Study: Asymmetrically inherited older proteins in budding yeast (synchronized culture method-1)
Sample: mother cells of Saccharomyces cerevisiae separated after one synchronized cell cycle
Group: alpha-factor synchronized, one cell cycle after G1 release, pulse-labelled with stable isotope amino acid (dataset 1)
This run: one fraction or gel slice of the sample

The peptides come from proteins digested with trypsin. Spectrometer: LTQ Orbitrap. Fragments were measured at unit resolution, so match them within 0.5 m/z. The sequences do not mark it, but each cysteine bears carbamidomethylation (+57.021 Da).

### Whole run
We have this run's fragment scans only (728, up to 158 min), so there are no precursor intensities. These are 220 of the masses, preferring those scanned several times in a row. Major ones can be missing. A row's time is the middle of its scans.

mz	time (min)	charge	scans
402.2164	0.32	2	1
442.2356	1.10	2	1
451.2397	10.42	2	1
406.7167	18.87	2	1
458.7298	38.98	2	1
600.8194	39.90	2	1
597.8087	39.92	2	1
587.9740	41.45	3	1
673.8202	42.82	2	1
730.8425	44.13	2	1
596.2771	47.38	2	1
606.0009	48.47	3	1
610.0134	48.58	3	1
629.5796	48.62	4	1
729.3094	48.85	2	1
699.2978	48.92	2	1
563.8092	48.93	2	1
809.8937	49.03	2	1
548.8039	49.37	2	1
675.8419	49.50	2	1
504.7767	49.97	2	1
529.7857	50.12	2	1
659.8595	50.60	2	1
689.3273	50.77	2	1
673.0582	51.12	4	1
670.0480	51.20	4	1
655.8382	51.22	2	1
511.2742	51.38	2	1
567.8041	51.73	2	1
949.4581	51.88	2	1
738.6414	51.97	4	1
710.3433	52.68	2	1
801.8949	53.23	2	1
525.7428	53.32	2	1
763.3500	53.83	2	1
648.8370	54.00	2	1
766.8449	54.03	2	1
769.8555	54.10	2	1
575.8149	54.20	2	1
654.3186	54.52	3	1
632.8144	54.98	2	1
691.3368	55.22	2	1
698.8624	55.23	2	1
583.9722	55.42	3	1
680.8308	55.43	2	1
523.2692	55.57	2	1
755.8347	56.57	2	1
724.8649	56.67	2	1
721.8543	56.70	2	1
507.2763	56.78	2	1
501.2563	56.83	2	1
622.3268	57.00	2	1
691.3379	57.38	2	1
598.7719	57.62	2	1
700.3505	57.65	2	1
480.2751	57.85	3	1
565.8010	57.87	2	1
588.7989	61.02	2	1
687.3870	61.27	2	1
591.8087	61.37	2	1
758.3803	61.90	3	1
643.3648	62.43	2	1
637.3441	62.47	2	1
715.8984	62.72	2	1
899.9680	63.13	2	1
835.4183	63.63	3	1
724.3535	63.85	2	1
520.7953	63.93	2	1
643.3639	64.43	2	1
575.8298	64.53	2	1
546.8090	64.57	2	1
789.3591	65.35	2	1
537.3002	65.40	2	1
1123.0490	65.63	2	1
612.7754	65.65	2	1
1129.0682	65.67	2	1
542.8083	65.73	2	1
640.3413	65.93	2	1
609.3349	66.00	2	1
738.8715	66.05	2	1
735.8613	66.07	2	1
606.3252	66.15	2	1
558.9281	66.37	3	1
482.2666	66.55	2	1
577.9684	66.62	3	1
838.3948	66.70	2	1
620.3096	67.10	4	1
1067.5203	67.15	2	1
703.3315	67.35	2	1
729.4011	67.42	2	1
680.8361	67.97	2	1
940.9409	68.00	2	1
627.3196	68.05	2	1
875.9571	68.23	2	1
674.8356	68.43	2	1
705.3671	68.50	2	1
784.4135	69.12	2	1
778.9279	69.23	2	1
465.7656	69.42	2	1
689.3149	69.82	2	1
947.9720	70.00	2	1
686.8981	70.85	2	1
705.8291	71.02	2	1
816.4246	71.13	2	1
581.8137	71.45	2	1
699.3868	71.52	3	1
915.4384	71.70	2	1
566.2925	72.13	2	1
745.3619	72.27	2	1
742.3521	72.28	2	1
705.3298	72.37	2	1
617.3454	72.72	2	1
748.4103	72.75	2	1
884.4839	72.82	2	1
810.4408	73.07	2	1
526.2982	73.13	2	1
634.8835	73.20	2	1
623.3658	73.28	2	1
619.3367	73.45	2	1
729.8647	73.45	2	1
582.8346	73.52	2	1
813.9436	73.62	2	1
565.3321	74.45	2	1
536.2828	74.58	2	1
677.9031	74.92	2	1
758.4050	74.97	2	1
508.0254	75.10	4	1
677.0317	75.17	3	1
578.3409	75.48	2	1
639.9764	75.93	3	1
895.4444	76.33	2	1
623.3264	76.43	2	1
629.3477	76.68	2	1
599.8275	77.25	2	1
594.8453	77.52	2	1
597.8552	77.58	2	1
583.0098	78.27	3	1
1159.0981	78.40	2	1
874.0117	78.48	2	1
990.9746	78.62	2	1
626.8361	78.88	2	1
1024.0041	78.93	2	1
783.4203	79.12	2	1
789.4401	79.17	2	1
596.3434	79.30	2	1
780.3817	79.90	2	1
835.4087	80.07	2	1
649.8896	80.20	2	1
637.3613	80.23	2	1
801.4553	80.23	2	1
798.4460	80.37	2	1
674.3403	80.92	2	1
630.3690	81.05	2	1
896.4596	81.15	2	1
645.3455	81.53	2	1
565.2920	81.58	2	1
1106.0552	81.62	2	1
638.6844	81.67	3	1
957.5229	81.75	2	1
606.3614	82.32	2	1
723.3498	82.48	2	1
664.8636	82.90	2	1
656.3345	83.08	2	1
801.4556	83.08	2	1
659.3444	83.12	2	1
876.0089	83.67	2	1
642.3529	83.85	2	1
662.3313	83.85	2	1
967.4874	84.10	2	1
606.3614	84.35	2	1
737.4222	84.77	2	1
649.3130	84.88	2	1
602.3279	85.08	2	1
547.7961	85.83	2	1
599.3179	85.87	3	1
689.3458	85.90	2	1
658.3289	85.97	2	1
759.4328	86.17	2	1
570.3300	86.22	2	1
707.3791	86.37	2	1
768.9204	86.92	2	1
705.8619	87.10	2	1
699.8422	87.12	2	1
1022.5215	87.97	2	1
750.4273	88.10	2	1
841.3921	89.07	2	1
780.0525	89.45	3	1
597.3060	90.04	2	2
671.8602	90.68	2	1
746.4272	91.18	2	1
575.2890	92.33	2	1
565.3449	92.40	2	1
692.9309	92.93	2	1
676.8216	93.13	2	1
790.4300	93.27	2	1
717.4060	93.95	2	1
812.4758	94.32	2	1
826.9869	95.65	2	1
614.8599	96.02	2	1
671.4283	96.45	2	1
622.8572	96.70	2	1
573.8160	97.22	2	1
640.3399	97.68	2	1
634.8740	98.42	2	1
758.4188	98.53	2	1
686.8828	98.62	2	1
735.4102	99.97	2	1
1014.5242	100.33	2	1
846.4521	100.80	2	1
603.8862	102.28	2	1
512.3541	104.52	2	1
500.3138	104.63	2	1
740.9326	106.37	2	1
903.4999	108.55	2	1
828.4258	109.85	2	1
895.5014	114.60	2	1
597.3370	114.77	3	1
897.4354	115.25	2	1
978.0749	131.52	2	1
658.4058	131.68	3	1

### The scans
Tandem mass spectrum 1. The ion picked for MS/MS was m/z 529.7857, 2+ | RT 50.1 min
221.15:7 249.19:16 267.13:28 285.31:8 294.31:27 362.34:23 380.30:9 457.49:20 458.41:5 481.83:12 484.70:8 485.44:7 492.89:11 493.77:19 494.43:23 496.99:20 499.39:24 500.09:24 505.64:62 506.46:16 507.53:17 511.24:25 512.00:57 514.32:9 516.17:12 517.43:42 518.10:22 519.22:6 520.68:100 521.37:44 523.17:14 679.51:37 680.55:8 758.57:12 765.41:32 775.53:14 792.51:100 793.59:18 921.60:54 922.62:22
Proposed peptide: HEIYLVER
Conf.: 98%
Other possibilities: none
Matched peaks:
b2-H2O: 249.19
b2: 267.13
b3-H2O: 362.34
b3: 380.30
y4-NH3: 499.39
y4: 516.17
prec-H2O^2: 520.68
y5: 679.51
y5+i: 680.55
y6-NH3: 775.53
y6: 792.51
y6+i: 793.59
y7: 921.60
y7+i: 922.62

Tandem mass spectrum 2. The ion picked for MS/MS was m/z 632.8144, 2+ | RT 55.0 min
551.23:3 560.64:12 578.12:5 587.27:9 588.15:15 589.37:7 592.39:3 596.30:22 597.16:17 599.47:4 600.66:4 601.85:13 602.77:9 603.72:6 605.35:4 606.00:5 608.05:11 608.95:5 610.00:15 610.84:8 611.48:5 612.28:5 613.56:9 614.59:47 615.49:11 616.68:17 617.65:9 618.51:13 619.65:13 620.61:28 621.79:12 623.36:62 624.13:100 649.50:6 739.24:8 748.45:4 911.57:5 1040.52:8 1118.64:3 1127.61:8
Proposed peptide: HSEYVPYIEK
Conf.: 99%
Other possibilities: none
Matched peaks:
prec-H2O^2: 624.13
y5: 649.50
y6: 748.45
y7: 911.57
y8: 1040.52
b9: 1118.64
y9: 1127.61

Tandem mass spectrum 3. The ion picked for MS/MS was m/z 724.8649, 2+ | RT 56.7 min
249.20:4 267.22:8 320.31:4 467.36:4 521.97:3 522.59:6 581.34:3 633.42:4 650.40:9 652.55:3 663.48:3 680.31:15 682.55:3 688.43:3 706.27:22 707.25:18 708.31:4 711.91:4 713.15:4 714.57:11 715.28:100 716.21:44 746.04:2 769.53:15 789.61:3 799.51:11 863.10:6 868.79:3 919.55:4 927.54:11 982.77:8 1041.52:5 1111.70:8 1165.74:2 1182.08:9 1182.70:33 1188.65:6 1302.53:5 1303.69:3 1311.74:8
Proposed peptide: HEAENVLQNFNK(+6.02)
Conf.: 99%
Other possibilities: none
Matched peaks:
b2 or y2: 267.22
b3-H2O: 320.31
b4: 467.36
b5: 581.34
b6-NH3: 663.48
b6: 680.31
y6: 769.53
y8: 982.77
y9: 1111.70
y10: 1182.70
y11: 1311.74

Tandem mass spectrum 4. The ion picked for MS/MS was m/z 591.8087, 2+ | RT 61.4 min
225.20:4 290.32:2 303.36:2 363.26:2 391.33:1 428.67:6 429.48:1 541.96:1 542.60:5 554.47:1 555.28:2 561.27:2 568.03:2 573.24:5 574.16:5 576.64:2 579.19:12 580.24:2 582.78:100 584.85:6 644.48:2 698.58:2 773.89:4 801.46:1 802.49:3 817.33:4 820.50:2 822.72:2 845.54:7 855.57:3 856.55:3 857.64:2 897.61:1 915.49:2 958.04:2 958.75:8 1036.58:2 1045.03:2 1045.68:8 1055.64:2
Proposed peptide: HSIFSLETDK(+6.02)
Conf.: 99%
Other possibilities: none
Matched peaks:
b2: 225.20
prec-H2O^2: 582.78
y7: 845.54
y8: 958.75
y9: 1045.68

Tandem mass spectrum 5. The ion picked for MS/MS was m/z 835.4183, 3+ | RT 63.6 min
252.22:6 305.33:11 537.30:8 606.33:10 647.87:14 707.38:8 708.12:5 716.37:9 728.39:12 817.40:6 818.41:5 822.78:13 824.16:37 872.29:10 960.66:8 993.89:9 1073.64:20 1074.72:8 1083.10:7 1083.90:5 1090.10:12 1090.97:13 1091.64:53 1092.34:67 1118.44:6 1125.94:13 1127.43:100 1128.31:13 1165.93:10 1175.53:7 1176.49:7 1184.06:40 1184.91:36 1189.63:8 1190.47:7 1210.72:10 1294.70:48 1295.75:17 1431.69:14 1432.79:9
Proposed peptide: HNAPVNEVVIHPNQGELISCDR(+6.02)
Conf.: 90%
Other possibilities: none
Matched peaks:
b2: 252.22
b3-H2O: 305.33
b10^2: 537.30
y11^2: 647.87
y12-H2O^2: 707.38
y12^2: 716.37
y19^3: 728.39
y14^2: 822.78
y15^2: 872.29
b9: 960.66
y17^2: 993.89
b10: 1073.64
b10+i: 1074.72
y19^2: 1091.64
y20^2: 1127.43
y21^2: 1184.06
b11: 1210.72
y11: 1294.70
y11+i: 1295.75
y12: 1431.69
y12+i: 1432.79

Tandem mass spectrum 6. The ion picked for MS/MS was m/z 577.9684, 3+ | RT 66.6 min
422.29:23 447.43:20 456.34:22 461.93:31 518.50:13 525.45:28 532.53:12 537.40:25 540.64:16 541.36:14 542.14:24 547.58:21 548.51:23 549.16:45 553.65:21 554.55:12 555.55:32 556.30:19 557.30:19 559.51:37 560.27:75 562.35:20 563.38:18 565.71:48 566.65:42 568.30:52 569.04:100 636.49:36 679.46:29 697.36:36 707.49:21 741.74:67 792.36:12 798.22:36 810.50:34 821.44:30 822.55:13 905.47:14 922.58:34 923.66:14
Proposed peptide: HLDETTITNAVDFKK
Conf.: 99%
Other possibilities: none
Matched peaks:
y3: 422.29
b8-H2O^2: 447.43
b8^2 or y12^3: 456.34
y8^2: 461.93
y9^2: 518.50
y14^3: 532.53
y4: 537.40
b10^2: 549.16
y10^2: 569.04
y5: 636.49
b6-H2O: 679.46
b6: 697.36
y6: 707.49
y13^2: 741.74
y14^2: 798.22
b7: 810.50
y7: 821.44
y7+i: 822.55
y8: 922.58
y8+i: 923.66

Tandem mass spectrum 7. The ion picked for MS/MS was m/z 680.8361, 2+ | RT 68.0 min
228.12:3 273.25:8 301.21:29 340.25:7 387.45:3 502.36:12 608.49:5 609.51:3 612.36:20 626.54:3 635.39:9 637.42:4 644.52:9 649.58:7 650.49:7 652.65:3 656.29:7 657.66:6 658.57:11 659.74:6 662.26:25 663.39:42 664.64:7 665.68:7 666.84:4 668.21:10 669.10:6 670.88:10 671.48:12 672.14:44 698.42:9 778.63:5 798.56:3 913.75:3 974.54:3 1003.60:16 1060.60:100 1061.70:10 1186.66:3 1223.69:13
Proposed peptide: HYGPQDFEVLR
Conf.: 99%
Other possibilities: none
Matched peaks:
a2: 273.25
b2: 301.21
b3-H2O: 340.25
y3: 387.45
y8^2: 502.36
y10^2: 612.36
y5: 663.39
prec-H2O^2: 672.14
b6: 698.42
b8: 974.54
y8: 1003.60
y9: 1060.60
y9+i: 1061.70
b10: 1186.66
y10: 1223.69

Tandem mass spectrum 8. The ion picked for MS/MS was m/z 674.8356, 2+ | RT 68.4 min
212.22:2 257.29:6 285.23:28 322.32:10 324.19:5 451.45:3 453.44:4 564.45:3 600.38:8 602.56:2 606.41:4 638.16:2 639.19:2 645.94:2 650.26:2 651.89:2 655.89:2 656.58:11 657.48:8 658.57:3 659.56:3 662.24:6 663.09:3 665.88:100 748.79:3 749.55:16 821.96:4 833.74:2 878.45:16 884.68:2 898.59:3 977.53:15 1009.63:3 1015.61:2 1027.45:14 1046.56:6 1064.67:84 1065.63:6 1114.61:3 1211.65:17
Proposed peptide: HFSVEGQLEFR
Conf.: 99%
Other possibilities: none
Matched peaks:
a2: 257.29
b2: 285.23
y2: 322.32
y3: 451.45
b4-H2O: 453.44
y4: 564.45
b5: 600.38
y10^2: 606.41
prec-H2O^2: 665.88
y6: 749.55
y7: 878.45
b8: 898.59
y8: 977.53
b9-H2O: 1009.63
b9: 1027.45
y9-H2O: 1046.56
y9: 1064.67
y9+i: 1065.63
y10: 1211.65

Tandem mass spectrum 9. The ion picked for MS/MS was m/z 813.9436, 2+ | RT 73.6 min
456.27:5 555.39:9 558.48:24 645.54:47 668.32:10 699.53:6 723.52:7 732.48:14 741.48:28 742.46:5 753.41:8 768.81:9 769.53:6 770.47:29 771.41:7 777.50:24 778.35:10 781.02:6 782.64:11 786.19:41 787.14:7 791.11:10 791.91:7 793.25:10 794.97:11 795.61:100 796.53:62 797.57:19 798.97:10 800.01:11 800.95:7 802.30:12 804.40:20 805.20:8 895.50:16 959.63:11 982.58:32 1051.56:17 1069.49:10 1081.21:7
Proposed peptide: DQVVLIQVSSPTANR
Conf.: 90%
Other possibilities: none
Matched peaks:
b5: 555.39
y5: 558.48
y6: 645.54
b6: 668.32
y7: 732.48
b8: 895.50
y9: 959.63
b9: 982.58
b10-H2O: 1051.56
b10: 1069.49

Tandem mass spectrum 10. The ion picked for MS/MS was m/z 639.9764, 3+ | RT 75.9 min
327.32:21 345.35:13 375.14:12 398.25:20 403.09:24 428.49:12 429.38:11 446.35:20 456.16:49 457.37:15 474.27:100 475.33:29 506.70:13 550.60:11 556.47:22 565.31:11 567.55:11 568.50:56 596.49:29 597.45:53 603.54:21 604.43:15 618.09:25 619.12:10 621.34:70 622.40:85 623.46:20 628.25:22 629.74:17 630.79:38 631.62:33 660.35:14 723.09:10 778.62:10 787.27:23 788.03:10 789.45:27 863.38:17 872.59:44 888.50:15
Proposed peptide: VHACIGGTSFVEDAEGLR
Conf.: 90%
Other possibilities: none
Matched peaks:
y3: 345.35
y4: 474.27
y4+i: 475.33
b11-H2O^2: 556.47
b11^2: 565.31
b12^2: 629.74
y6: 660.35
b14^2: 723.09
b15^2: 787.27
y7: 789.45
b17^2: 872.59
y8: 888.50

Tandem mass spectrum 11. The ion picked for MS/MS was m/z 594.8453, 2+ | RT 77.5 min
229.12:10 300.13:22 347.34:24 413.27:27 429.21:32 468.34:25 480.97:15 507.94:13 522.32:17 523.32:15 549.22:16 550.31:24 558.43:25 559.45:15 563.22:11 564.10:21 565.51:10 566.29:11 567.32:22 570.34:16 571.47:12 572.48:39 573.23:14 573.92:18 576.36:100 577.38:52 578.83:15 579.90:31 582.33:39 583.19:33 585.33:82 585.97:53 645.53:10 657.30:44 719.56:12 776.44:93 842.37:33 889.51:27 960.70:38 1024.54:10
Proposed peptide: DIALGSSVVSIK
Conf.: 90%
Other possibilities: none
Matched peaks:
b2: 229.12
b3: 300.13
y3: 347.34
b4: 413.27
y10^2: 480.97
prec-H2O^2: 585.97
y7: 719.56
y8: 776.44
b9: 842.37
y9: 889.51
y10: 960.70
b11-H2O: 1024.54

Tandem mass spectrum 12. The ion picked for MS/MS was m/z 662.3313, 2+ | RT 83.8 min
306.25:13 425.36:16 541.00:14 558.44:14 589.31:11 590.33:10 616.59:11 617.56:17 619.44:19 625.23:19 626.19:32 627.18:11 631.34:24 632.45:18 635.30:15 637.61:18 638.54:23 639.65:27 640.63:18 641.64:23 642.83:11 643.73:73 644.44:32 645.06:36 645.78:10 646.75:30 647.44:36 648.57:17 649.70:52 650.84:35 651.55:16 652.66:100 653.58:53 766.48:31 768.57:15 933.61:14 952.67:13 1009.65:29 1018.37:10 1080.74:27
Proposed peptide: DQAGWQNVLMR(+6.02)
Conf.: 99%
Other possibilities: none
Matched peaks:
y3: 425.36
y9^2: 541.00
b5: 558.44
y5: 638.54
y6: 766.48
y7: 952.67
y8: 1009.65
y9: 1080.74

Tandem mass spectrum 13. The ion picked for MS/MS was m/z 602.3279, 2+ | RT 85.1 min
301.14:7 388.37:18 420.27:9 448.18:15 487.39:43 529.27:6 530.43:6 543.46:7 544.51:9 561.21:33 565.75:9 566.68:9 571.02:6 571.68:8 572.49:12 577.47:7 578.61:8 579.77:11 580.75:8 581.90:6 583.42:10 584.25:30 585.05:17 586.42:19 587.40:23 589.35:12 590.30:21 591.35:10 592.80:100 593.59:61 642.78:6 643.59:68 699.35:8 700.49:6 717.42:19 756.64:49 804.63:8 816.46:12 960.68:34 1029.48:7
Proposed peptide: DQGFLGVVNVR
Conf.: 99%
Other possibilities: none
Matched peaks:
b3: 301.14
y3: 388.37
a4: 420.27
b4: 448.18
y4: 487.39
b5-H2O: 543.46
b5: 561.21
y5: 586.42
y6: 643.59
b7-H2O: 699.35
b7: 717.42
y7: 756.64
b8: 816.46
y9: 960.68
b10: 1029.48

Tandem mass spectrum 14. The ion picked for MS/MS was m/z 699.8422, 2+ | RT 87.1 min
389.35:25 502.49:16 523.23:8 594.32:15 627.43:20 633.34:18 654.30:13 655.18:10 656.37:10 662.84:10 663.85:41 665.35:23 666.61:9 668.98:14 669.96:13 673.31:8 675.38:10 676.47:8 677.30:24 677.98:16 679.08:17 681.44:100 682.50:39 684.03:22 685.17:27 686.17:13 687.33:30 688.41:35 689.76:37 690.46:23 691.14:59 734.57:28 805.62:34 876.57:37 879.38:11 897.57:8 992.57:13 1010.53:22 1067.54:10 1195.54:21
Proposed peptide: YDMLAATMLGQGK
Conf.: 99%
Other possibilities: none
Matched peaks:
y4: 389.35
y5: 502.49
b4: 523.23
b5: 594.32
y6: 633.34
b6: 665.35
prec-H2O^2: 691.14
y7: 734.57
y8: 805.62
y9: 876.57
b8-H2O: 879.38
b8: 897.57
b9-H2O: 992.57
b9: 1010.53
b10: 1067.54
b11: 1195.54

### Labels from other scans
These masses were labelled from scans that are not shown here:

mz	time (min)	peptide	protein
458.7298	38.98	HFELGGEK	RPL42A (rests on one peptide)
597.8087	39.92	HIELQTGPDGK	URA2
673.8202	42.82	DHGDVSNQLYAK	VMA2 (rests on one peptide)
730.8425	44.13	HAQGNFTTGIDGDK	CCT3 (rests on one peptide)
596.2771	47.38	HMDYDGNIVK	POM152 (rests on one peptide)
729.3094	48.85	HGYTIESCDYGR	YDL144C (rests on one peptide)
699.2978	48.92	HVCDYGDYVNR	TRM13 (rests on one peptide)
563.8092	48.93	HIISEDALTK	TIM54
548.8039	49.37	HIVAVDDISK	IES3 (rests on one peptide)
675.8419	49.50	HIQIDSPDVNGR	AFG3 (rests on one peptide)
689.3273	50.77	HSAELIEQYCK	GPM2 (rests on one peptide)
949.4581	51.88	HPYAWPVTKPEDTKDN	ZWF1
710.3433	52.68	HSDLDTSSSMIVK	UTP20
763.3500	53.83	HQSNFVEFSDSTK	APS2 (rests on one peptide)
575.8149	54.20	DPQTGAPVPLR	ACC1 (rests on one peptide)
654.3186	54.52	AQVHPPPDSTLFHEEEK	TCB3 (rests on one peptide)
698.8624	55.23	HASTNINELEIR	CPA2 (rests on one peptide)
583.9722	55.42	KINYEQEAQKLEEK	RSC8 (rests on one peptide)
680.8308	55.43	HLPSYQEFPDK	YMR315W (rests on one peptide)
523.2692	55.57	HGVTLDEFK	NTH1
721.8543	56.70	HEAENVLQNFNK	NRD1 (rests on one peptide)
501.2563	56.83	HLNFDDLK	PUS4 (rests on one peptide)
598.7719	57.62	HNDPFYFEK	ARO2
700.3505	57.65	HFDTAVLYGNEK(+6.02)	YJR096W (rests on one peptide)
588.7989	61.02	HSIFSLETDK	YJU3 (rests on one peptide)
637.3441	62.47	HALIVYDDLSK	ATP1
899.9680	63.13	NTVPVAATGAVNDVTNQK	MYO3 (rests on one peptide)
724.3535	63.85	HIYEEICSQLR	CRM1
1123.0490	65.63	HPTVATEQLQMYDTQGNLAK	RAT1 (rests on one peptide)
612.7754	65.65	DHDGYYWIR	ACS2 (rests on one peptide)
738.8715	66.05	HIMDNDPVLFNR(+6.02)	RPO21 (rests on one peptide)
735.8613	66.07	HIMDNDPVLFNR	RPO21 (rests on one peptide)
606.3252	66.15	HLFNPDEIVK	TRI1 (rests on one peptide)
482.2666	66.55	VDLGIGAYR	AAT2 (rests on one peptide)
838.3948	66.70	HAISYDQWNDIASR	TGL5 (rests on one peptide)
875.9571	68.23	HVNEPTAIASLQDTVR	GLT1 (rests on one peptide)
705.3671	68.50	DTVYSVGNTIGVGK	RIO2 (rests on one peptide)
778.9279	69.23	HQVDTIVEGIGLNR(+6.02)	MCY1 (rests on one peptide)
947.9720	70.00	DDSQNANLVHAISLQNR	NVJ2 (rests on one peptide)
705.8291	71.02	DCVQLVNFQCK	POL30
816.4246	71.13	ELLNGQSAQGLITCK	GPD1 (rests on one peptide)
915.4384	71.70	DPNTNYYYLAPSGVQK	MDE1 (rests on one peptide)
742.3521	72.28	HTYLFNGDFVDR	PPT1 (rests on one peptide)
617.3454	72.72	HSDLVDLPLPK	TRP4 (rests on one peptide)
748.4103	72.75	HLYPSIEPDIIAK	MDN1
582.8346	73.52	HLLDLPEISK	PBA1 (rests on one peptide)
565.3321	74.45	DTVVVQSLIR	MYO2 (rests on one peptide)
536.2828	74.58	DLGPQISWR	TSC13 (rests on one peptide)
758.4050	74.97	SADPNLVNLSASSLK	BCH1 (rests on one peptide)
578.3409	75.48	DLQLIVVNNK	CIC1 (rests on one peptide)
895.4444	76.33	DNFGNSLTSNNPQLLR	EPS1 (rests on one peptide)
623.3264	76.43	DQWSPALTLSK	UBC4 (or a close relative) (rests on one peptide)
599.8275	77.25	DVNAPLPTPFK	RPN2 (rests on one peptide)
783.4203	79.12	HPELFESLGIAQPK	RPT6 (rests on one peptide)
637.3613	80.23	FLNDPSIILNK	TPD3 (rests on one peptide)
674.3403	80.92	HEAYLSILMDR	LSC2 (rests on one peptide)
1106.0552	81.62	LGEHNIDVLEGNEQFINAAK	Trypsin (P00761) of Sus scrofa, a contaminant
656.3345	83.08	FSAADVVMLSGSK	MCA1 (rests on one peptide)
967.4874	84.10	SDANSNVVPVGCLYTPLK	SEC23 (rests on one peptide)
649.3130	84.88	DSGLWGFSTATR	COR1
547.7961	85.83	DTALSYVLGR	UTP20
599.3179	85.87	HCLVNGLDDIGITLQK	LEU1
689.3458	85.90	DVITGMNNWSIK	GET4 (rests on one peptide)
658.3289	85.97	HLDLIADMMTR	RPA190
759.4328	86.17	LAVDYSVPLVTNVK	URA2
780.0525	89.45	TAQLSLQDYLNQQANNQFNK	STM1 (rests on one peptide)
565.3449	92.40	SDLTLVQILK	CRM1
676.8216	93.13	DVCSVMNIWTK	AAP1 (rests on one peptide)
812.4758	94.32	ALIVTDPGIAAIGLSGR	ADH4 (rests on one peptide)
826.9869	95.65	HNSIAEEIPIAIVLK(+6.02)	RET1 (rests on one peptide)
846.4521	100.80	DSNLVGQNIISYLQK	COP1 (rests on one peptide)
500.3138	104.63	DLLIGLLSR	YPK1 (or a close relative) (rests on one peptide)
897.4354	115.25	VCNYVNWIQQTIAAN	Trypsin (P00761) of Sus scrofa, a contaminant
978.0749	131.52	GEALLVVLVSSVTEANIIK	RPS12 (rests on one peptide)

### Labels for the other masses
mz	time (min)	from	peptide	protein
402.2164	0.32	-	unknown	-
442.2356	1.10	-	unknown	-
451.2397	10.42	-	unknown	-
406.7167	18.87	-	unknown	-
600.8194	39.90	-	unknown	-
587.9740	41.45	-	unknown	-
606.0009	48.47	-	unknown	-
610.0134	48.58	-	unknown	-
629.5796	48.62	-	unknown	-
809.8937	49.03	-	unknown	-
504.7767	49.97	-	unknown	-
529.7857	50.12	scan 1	HEIYLVER	VPS45
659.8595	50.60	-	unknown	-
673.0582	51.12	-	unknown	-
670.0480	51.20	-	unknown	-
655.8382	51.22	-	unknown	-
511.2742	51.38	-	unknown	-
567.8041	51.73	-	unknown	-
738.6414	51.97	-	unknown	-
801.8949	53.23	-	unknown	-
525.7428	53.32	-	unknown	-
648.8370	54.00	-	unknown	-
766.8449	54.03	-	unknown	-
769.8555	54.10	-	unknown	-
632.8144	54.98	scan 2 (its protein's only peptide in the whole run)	HSEYVPYIEK	MSC6 (rests on one peptide)
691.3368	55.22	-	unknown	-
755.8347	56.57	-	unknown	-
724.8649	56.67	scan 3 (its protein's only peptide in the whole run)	HEAENVLQNFNK(+6.02)	NRD1 (rests on one peptide)
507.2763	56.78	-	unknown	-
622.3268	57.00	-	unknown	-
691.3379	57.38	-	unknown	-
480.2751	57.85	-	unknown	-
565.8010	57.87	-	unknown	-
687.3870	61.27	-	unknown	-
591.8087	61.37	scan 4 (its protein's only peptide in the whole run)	HSIFSLETDK(+6.02)	YJU3 (rests on one peptide)
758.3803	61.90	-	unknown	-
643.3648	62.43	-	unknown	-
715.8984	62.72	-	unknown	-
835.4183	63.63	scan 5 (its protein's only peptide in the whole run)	HNAPVNEVVIHPNQGELISCDR(+6.02)	LST8 (rests on one peptide)
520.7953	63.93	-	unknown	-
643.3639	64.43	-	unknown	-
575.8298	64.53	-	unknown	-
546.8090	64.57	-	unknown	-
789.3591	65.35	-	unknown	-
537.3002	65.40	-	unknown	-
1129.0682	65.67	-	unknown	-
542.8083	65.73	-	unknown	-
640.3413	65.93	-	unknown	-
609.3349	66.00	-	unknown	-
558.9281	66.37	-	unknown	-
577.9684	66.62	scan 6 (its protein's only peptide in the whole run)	HLDETTITNAVDFKK	MIS1 (rests on one peptide)
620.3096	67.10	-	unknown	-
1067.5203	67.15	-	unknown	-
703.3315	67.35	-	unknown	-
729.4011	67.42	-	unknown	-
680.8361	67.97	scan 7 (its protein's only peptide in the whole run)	HYGPQDFEVLR	SCH9 (rests on one peptide)
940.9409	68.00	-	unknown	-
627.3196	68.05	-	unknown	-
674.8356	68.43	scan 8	HFSVEGQLEFR	HSC82 (or a close relative)
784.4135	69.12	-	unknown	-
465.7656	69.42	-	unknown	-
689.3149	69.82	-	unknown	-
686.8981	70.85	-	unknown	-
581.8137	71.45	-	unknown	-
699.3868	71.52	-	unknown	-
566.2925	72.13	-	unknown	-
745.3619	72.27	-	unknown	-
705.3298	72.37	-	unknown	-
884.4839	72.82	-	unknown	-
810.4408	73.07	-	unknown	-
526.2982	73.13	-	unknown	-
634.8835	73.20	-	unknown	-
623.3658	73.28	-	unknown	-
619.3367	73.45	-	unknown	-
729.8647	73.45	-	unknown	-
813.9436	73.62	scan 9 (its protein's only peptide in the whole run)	DQVVLIQVSSPTANR	TPS2 (rests on one peptide)
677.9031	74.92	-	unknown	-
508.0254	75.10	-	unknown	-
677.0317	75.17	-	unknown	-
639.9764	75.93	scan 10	VHACIGGTSFVEDAEGLR	TIF1
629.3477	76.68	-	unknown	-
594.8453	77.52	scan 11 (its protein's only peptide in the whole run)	DIALGSSVVSIK	PMT2 (rests on one peptide)
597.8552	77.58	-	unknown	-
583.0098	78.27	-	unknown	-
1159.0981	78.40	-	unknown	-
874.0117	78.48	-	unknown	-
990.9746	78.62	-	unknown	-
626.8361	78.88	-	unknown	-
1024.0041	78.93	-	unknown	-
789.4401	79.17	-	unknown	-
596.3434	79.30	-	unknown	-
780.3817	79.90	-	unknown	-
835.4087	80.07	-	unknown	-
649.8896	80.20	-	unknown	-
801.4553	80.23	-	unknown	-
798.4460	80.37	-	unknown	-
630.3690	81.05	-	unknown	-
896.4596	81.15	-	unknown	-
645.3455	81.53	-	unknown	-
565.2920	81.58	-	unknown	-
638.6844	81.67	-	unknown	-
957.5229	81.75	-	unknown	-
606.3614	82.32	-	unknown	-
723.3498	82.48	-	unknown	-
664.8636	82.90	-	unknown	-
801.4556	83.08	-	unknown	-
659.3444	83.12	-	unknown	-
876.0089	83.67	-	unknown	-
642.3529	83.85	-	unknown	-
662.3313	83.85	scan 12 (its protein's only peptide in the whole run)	DQAGWQNVLMR(+6.02)	LYS1 (rests on one peptide)
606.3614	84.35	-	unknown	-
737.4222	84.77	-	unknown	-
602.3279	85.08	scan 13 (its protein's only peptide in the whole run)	DQGFLGVVNVR	RSP5 (rests on one peptide)
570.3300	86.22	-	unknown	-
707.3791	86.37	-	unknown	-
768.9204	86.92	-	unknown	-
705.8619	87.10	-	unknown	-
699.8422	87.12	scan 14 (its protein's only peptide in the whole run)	YDMLAATMLGQGK	PUT2 (rests on one peptide)
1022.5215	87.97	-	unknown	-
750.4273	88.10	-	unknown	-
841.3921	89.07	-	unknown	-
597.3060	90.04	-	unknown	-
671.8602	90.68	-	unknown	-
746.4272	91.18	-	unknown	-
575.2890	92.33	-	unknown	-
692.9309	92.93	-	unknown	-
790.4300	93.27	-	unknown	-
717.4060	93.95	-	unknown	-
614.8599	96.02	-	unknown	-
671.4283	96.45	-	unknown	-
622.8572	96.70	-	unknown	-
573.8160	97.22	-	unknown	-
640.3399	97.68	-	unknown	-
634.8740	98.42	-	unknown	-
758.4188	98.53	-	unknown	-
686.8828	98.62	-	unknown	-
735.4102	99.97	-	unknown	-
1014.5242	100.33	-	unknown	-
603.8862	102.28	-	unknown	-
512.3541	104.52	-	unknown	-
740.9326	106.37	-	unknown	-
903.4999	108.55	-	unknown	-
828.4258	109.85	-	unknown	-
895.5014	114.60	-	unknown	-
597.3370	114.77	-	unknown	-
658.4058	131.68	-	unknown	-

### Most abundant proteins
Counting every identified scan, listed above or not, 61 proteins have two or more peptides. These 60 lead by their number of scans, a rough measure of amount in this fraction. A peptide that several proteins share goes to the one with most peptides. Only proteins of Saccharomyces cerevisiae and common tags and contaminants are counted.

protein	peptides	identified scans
Heat shock protein SSA1 (SSA1, P10591)	5	7
Pyruvate decarboxylase isozyme 1 (PDC1, P06169)	4	7
Phosphoglycerate kinase (PGK1, P00560)	3	7
Elongation factor 2 (EFT1, P32324)	5	6
Glucose-6-phosphate 1-dehydrogenase (ZWF1, P11412)	5	6
ATP-dependent 6-phosphofructokinase subunit alpha (PFK1, P16861)	4	5
Elongation factor 1-alpha (TEF1, P02994)	3	5
ATP-dependent molecular chaperone HSC82 (HSC82, P15108) (or a close relative)	4	4
Non-selective voltage-gated ion channel 1 (POR1, P04840)	4	4
Adenosylhomocysteinase (SAH1, P39954)	4	4
Glyceraldehyde-3-phosphate dehydrogenase 3 (TDH3, P00359) (or a close relative)	3	4
3-isopropylmalate dehydratase (LEU1, P07264)	2	4
Hexokinase-2 (HXK2, P04807)	2	4
S-adenosylmethionine synthase 2 (SAM2, P19358)	3	3
ATP-dependent RNA helicase eIF4A (TIF1, P10081)	3	3
Small COPII coat GTPase SAR1 (SAR1, P20606)	3	3
Pyruvate kinase 1 (CDC19, P00549)	3	3
Alcohol dehydrogenase 1 (ADH1, P00330)	3	3
Enolase 2 (ENO2, P00925) (or a close relative)	3	3
Multifunctional protein URA2 (URA2, P07259)	3	3
ATP synthase subunit beta, mitochondrial (ATP2, P00830)	3	3
ATP synthase subunit 5, mitochondrial (ATP5, P09457)	2	3
Chorismate synthase ARO2 (ARO2, P28777)	2	3
ATP synthase subunit alpha, mitochondrial (ATP1, P07251)	2	3
Cytosolic neutral trehalase (NTH1, P32356)	2	3
Thioredoxin reductase 1 (TRR1, P29509)	2	3
Ketol-acid reductoisomerase, mitochondrial (ILV5, P06168)	2	3
Proliferating cell nuclear antigen (POL30, P15873)	2	3
Exportin-1 (CRM1, P30822)	2	3
Glucose-6-phosphate isomerase (PGI1, P12709)	2	3
Magnesium-activated aldehyde dehydrogenase, cytosolic (ALD6, P54115)	2	3
Trypsin (P00761, Sus scrofa), a common contaminant	2	3
DNA-directed RNA polymerase I subunit RPA190 (RPA190, P10964)	2	2
Phosphatidylinositol-3-phosphatase SAC1 (SAC1, P32368)	2	2
Peroxiredoxin AHP1 (AHP1, P38013)	2	2
Endoplasmic reticulum chaperone BiP (KAR2, P16474)	2	2
Fatty acid synthase subunit alpha (FAS2, P19097)	2	2
Midasin (MDN1, Q12019)	2	2
Plasma membrane ATPase 1 (PMA1, P05030) (or a close relative)	2	2
Small ribosomal subunit protein uS3 (RPS3, P05750)	2	2
Mitochondrial import inner membrane translocase subunit TIM54 (TIM54, P47045)	2	2
Glycine dehydrogenase (decarboxylating), mitochondrial (GCV2, P49095)	2	2
ATP-dependent 6-phosphofructokinase subunit beta (PFK2, P16862)	2	2
Vacuolar protein sorting-associated protein 45 (VPS45, P38932)	2	2
Farnesyl pyrophosphate synthase (ERG20, P08524)	2	2
U3 small nucleolar RNA-associated protein 20 (UTP20, P35194)	2	2
Homocitrate synthase, mitochondrial (LYS21, Q12122) (or a close relative)	2	2
Tryptophan synthase (TRP5, P00931)	2	2
NADP-dependent 3-hydroxy acid dehydrogenase (YMR226C, Q05016)	2	2
Adenosine kinase (ADO1, P47143)	2	2
rRNA 2'-O-methyltransferase fibrillarin (NOP1, P15646)	2	2
Nucleolar protein 58 (NOP58, Q12499)	2	2
Prohibitin-1 (PHB1, P40961)	2	2
Large ribosomal subunit protein uL11A (RPL12A, P0CX53)	2	2
Mannose-1-phosphate guanyltransferase (PSA1, P41940)	2	2
Pyruvate dehydrogenase E1 component subunit alpha, mitochondrial (PDA1, P16387)	2	2
Large ribosomal subunit protein uL14A (RPL23A, P0CX41)	2	2
Import motor subunit, mitochondrial (SSC1, P0CS90)	2	2
[NU+] prion formation protein 1 (NEW1, Q08972)	2	2
Cytochrome b-c1 complex subunit 1, mitochondrial (COR1, P07256)	2	2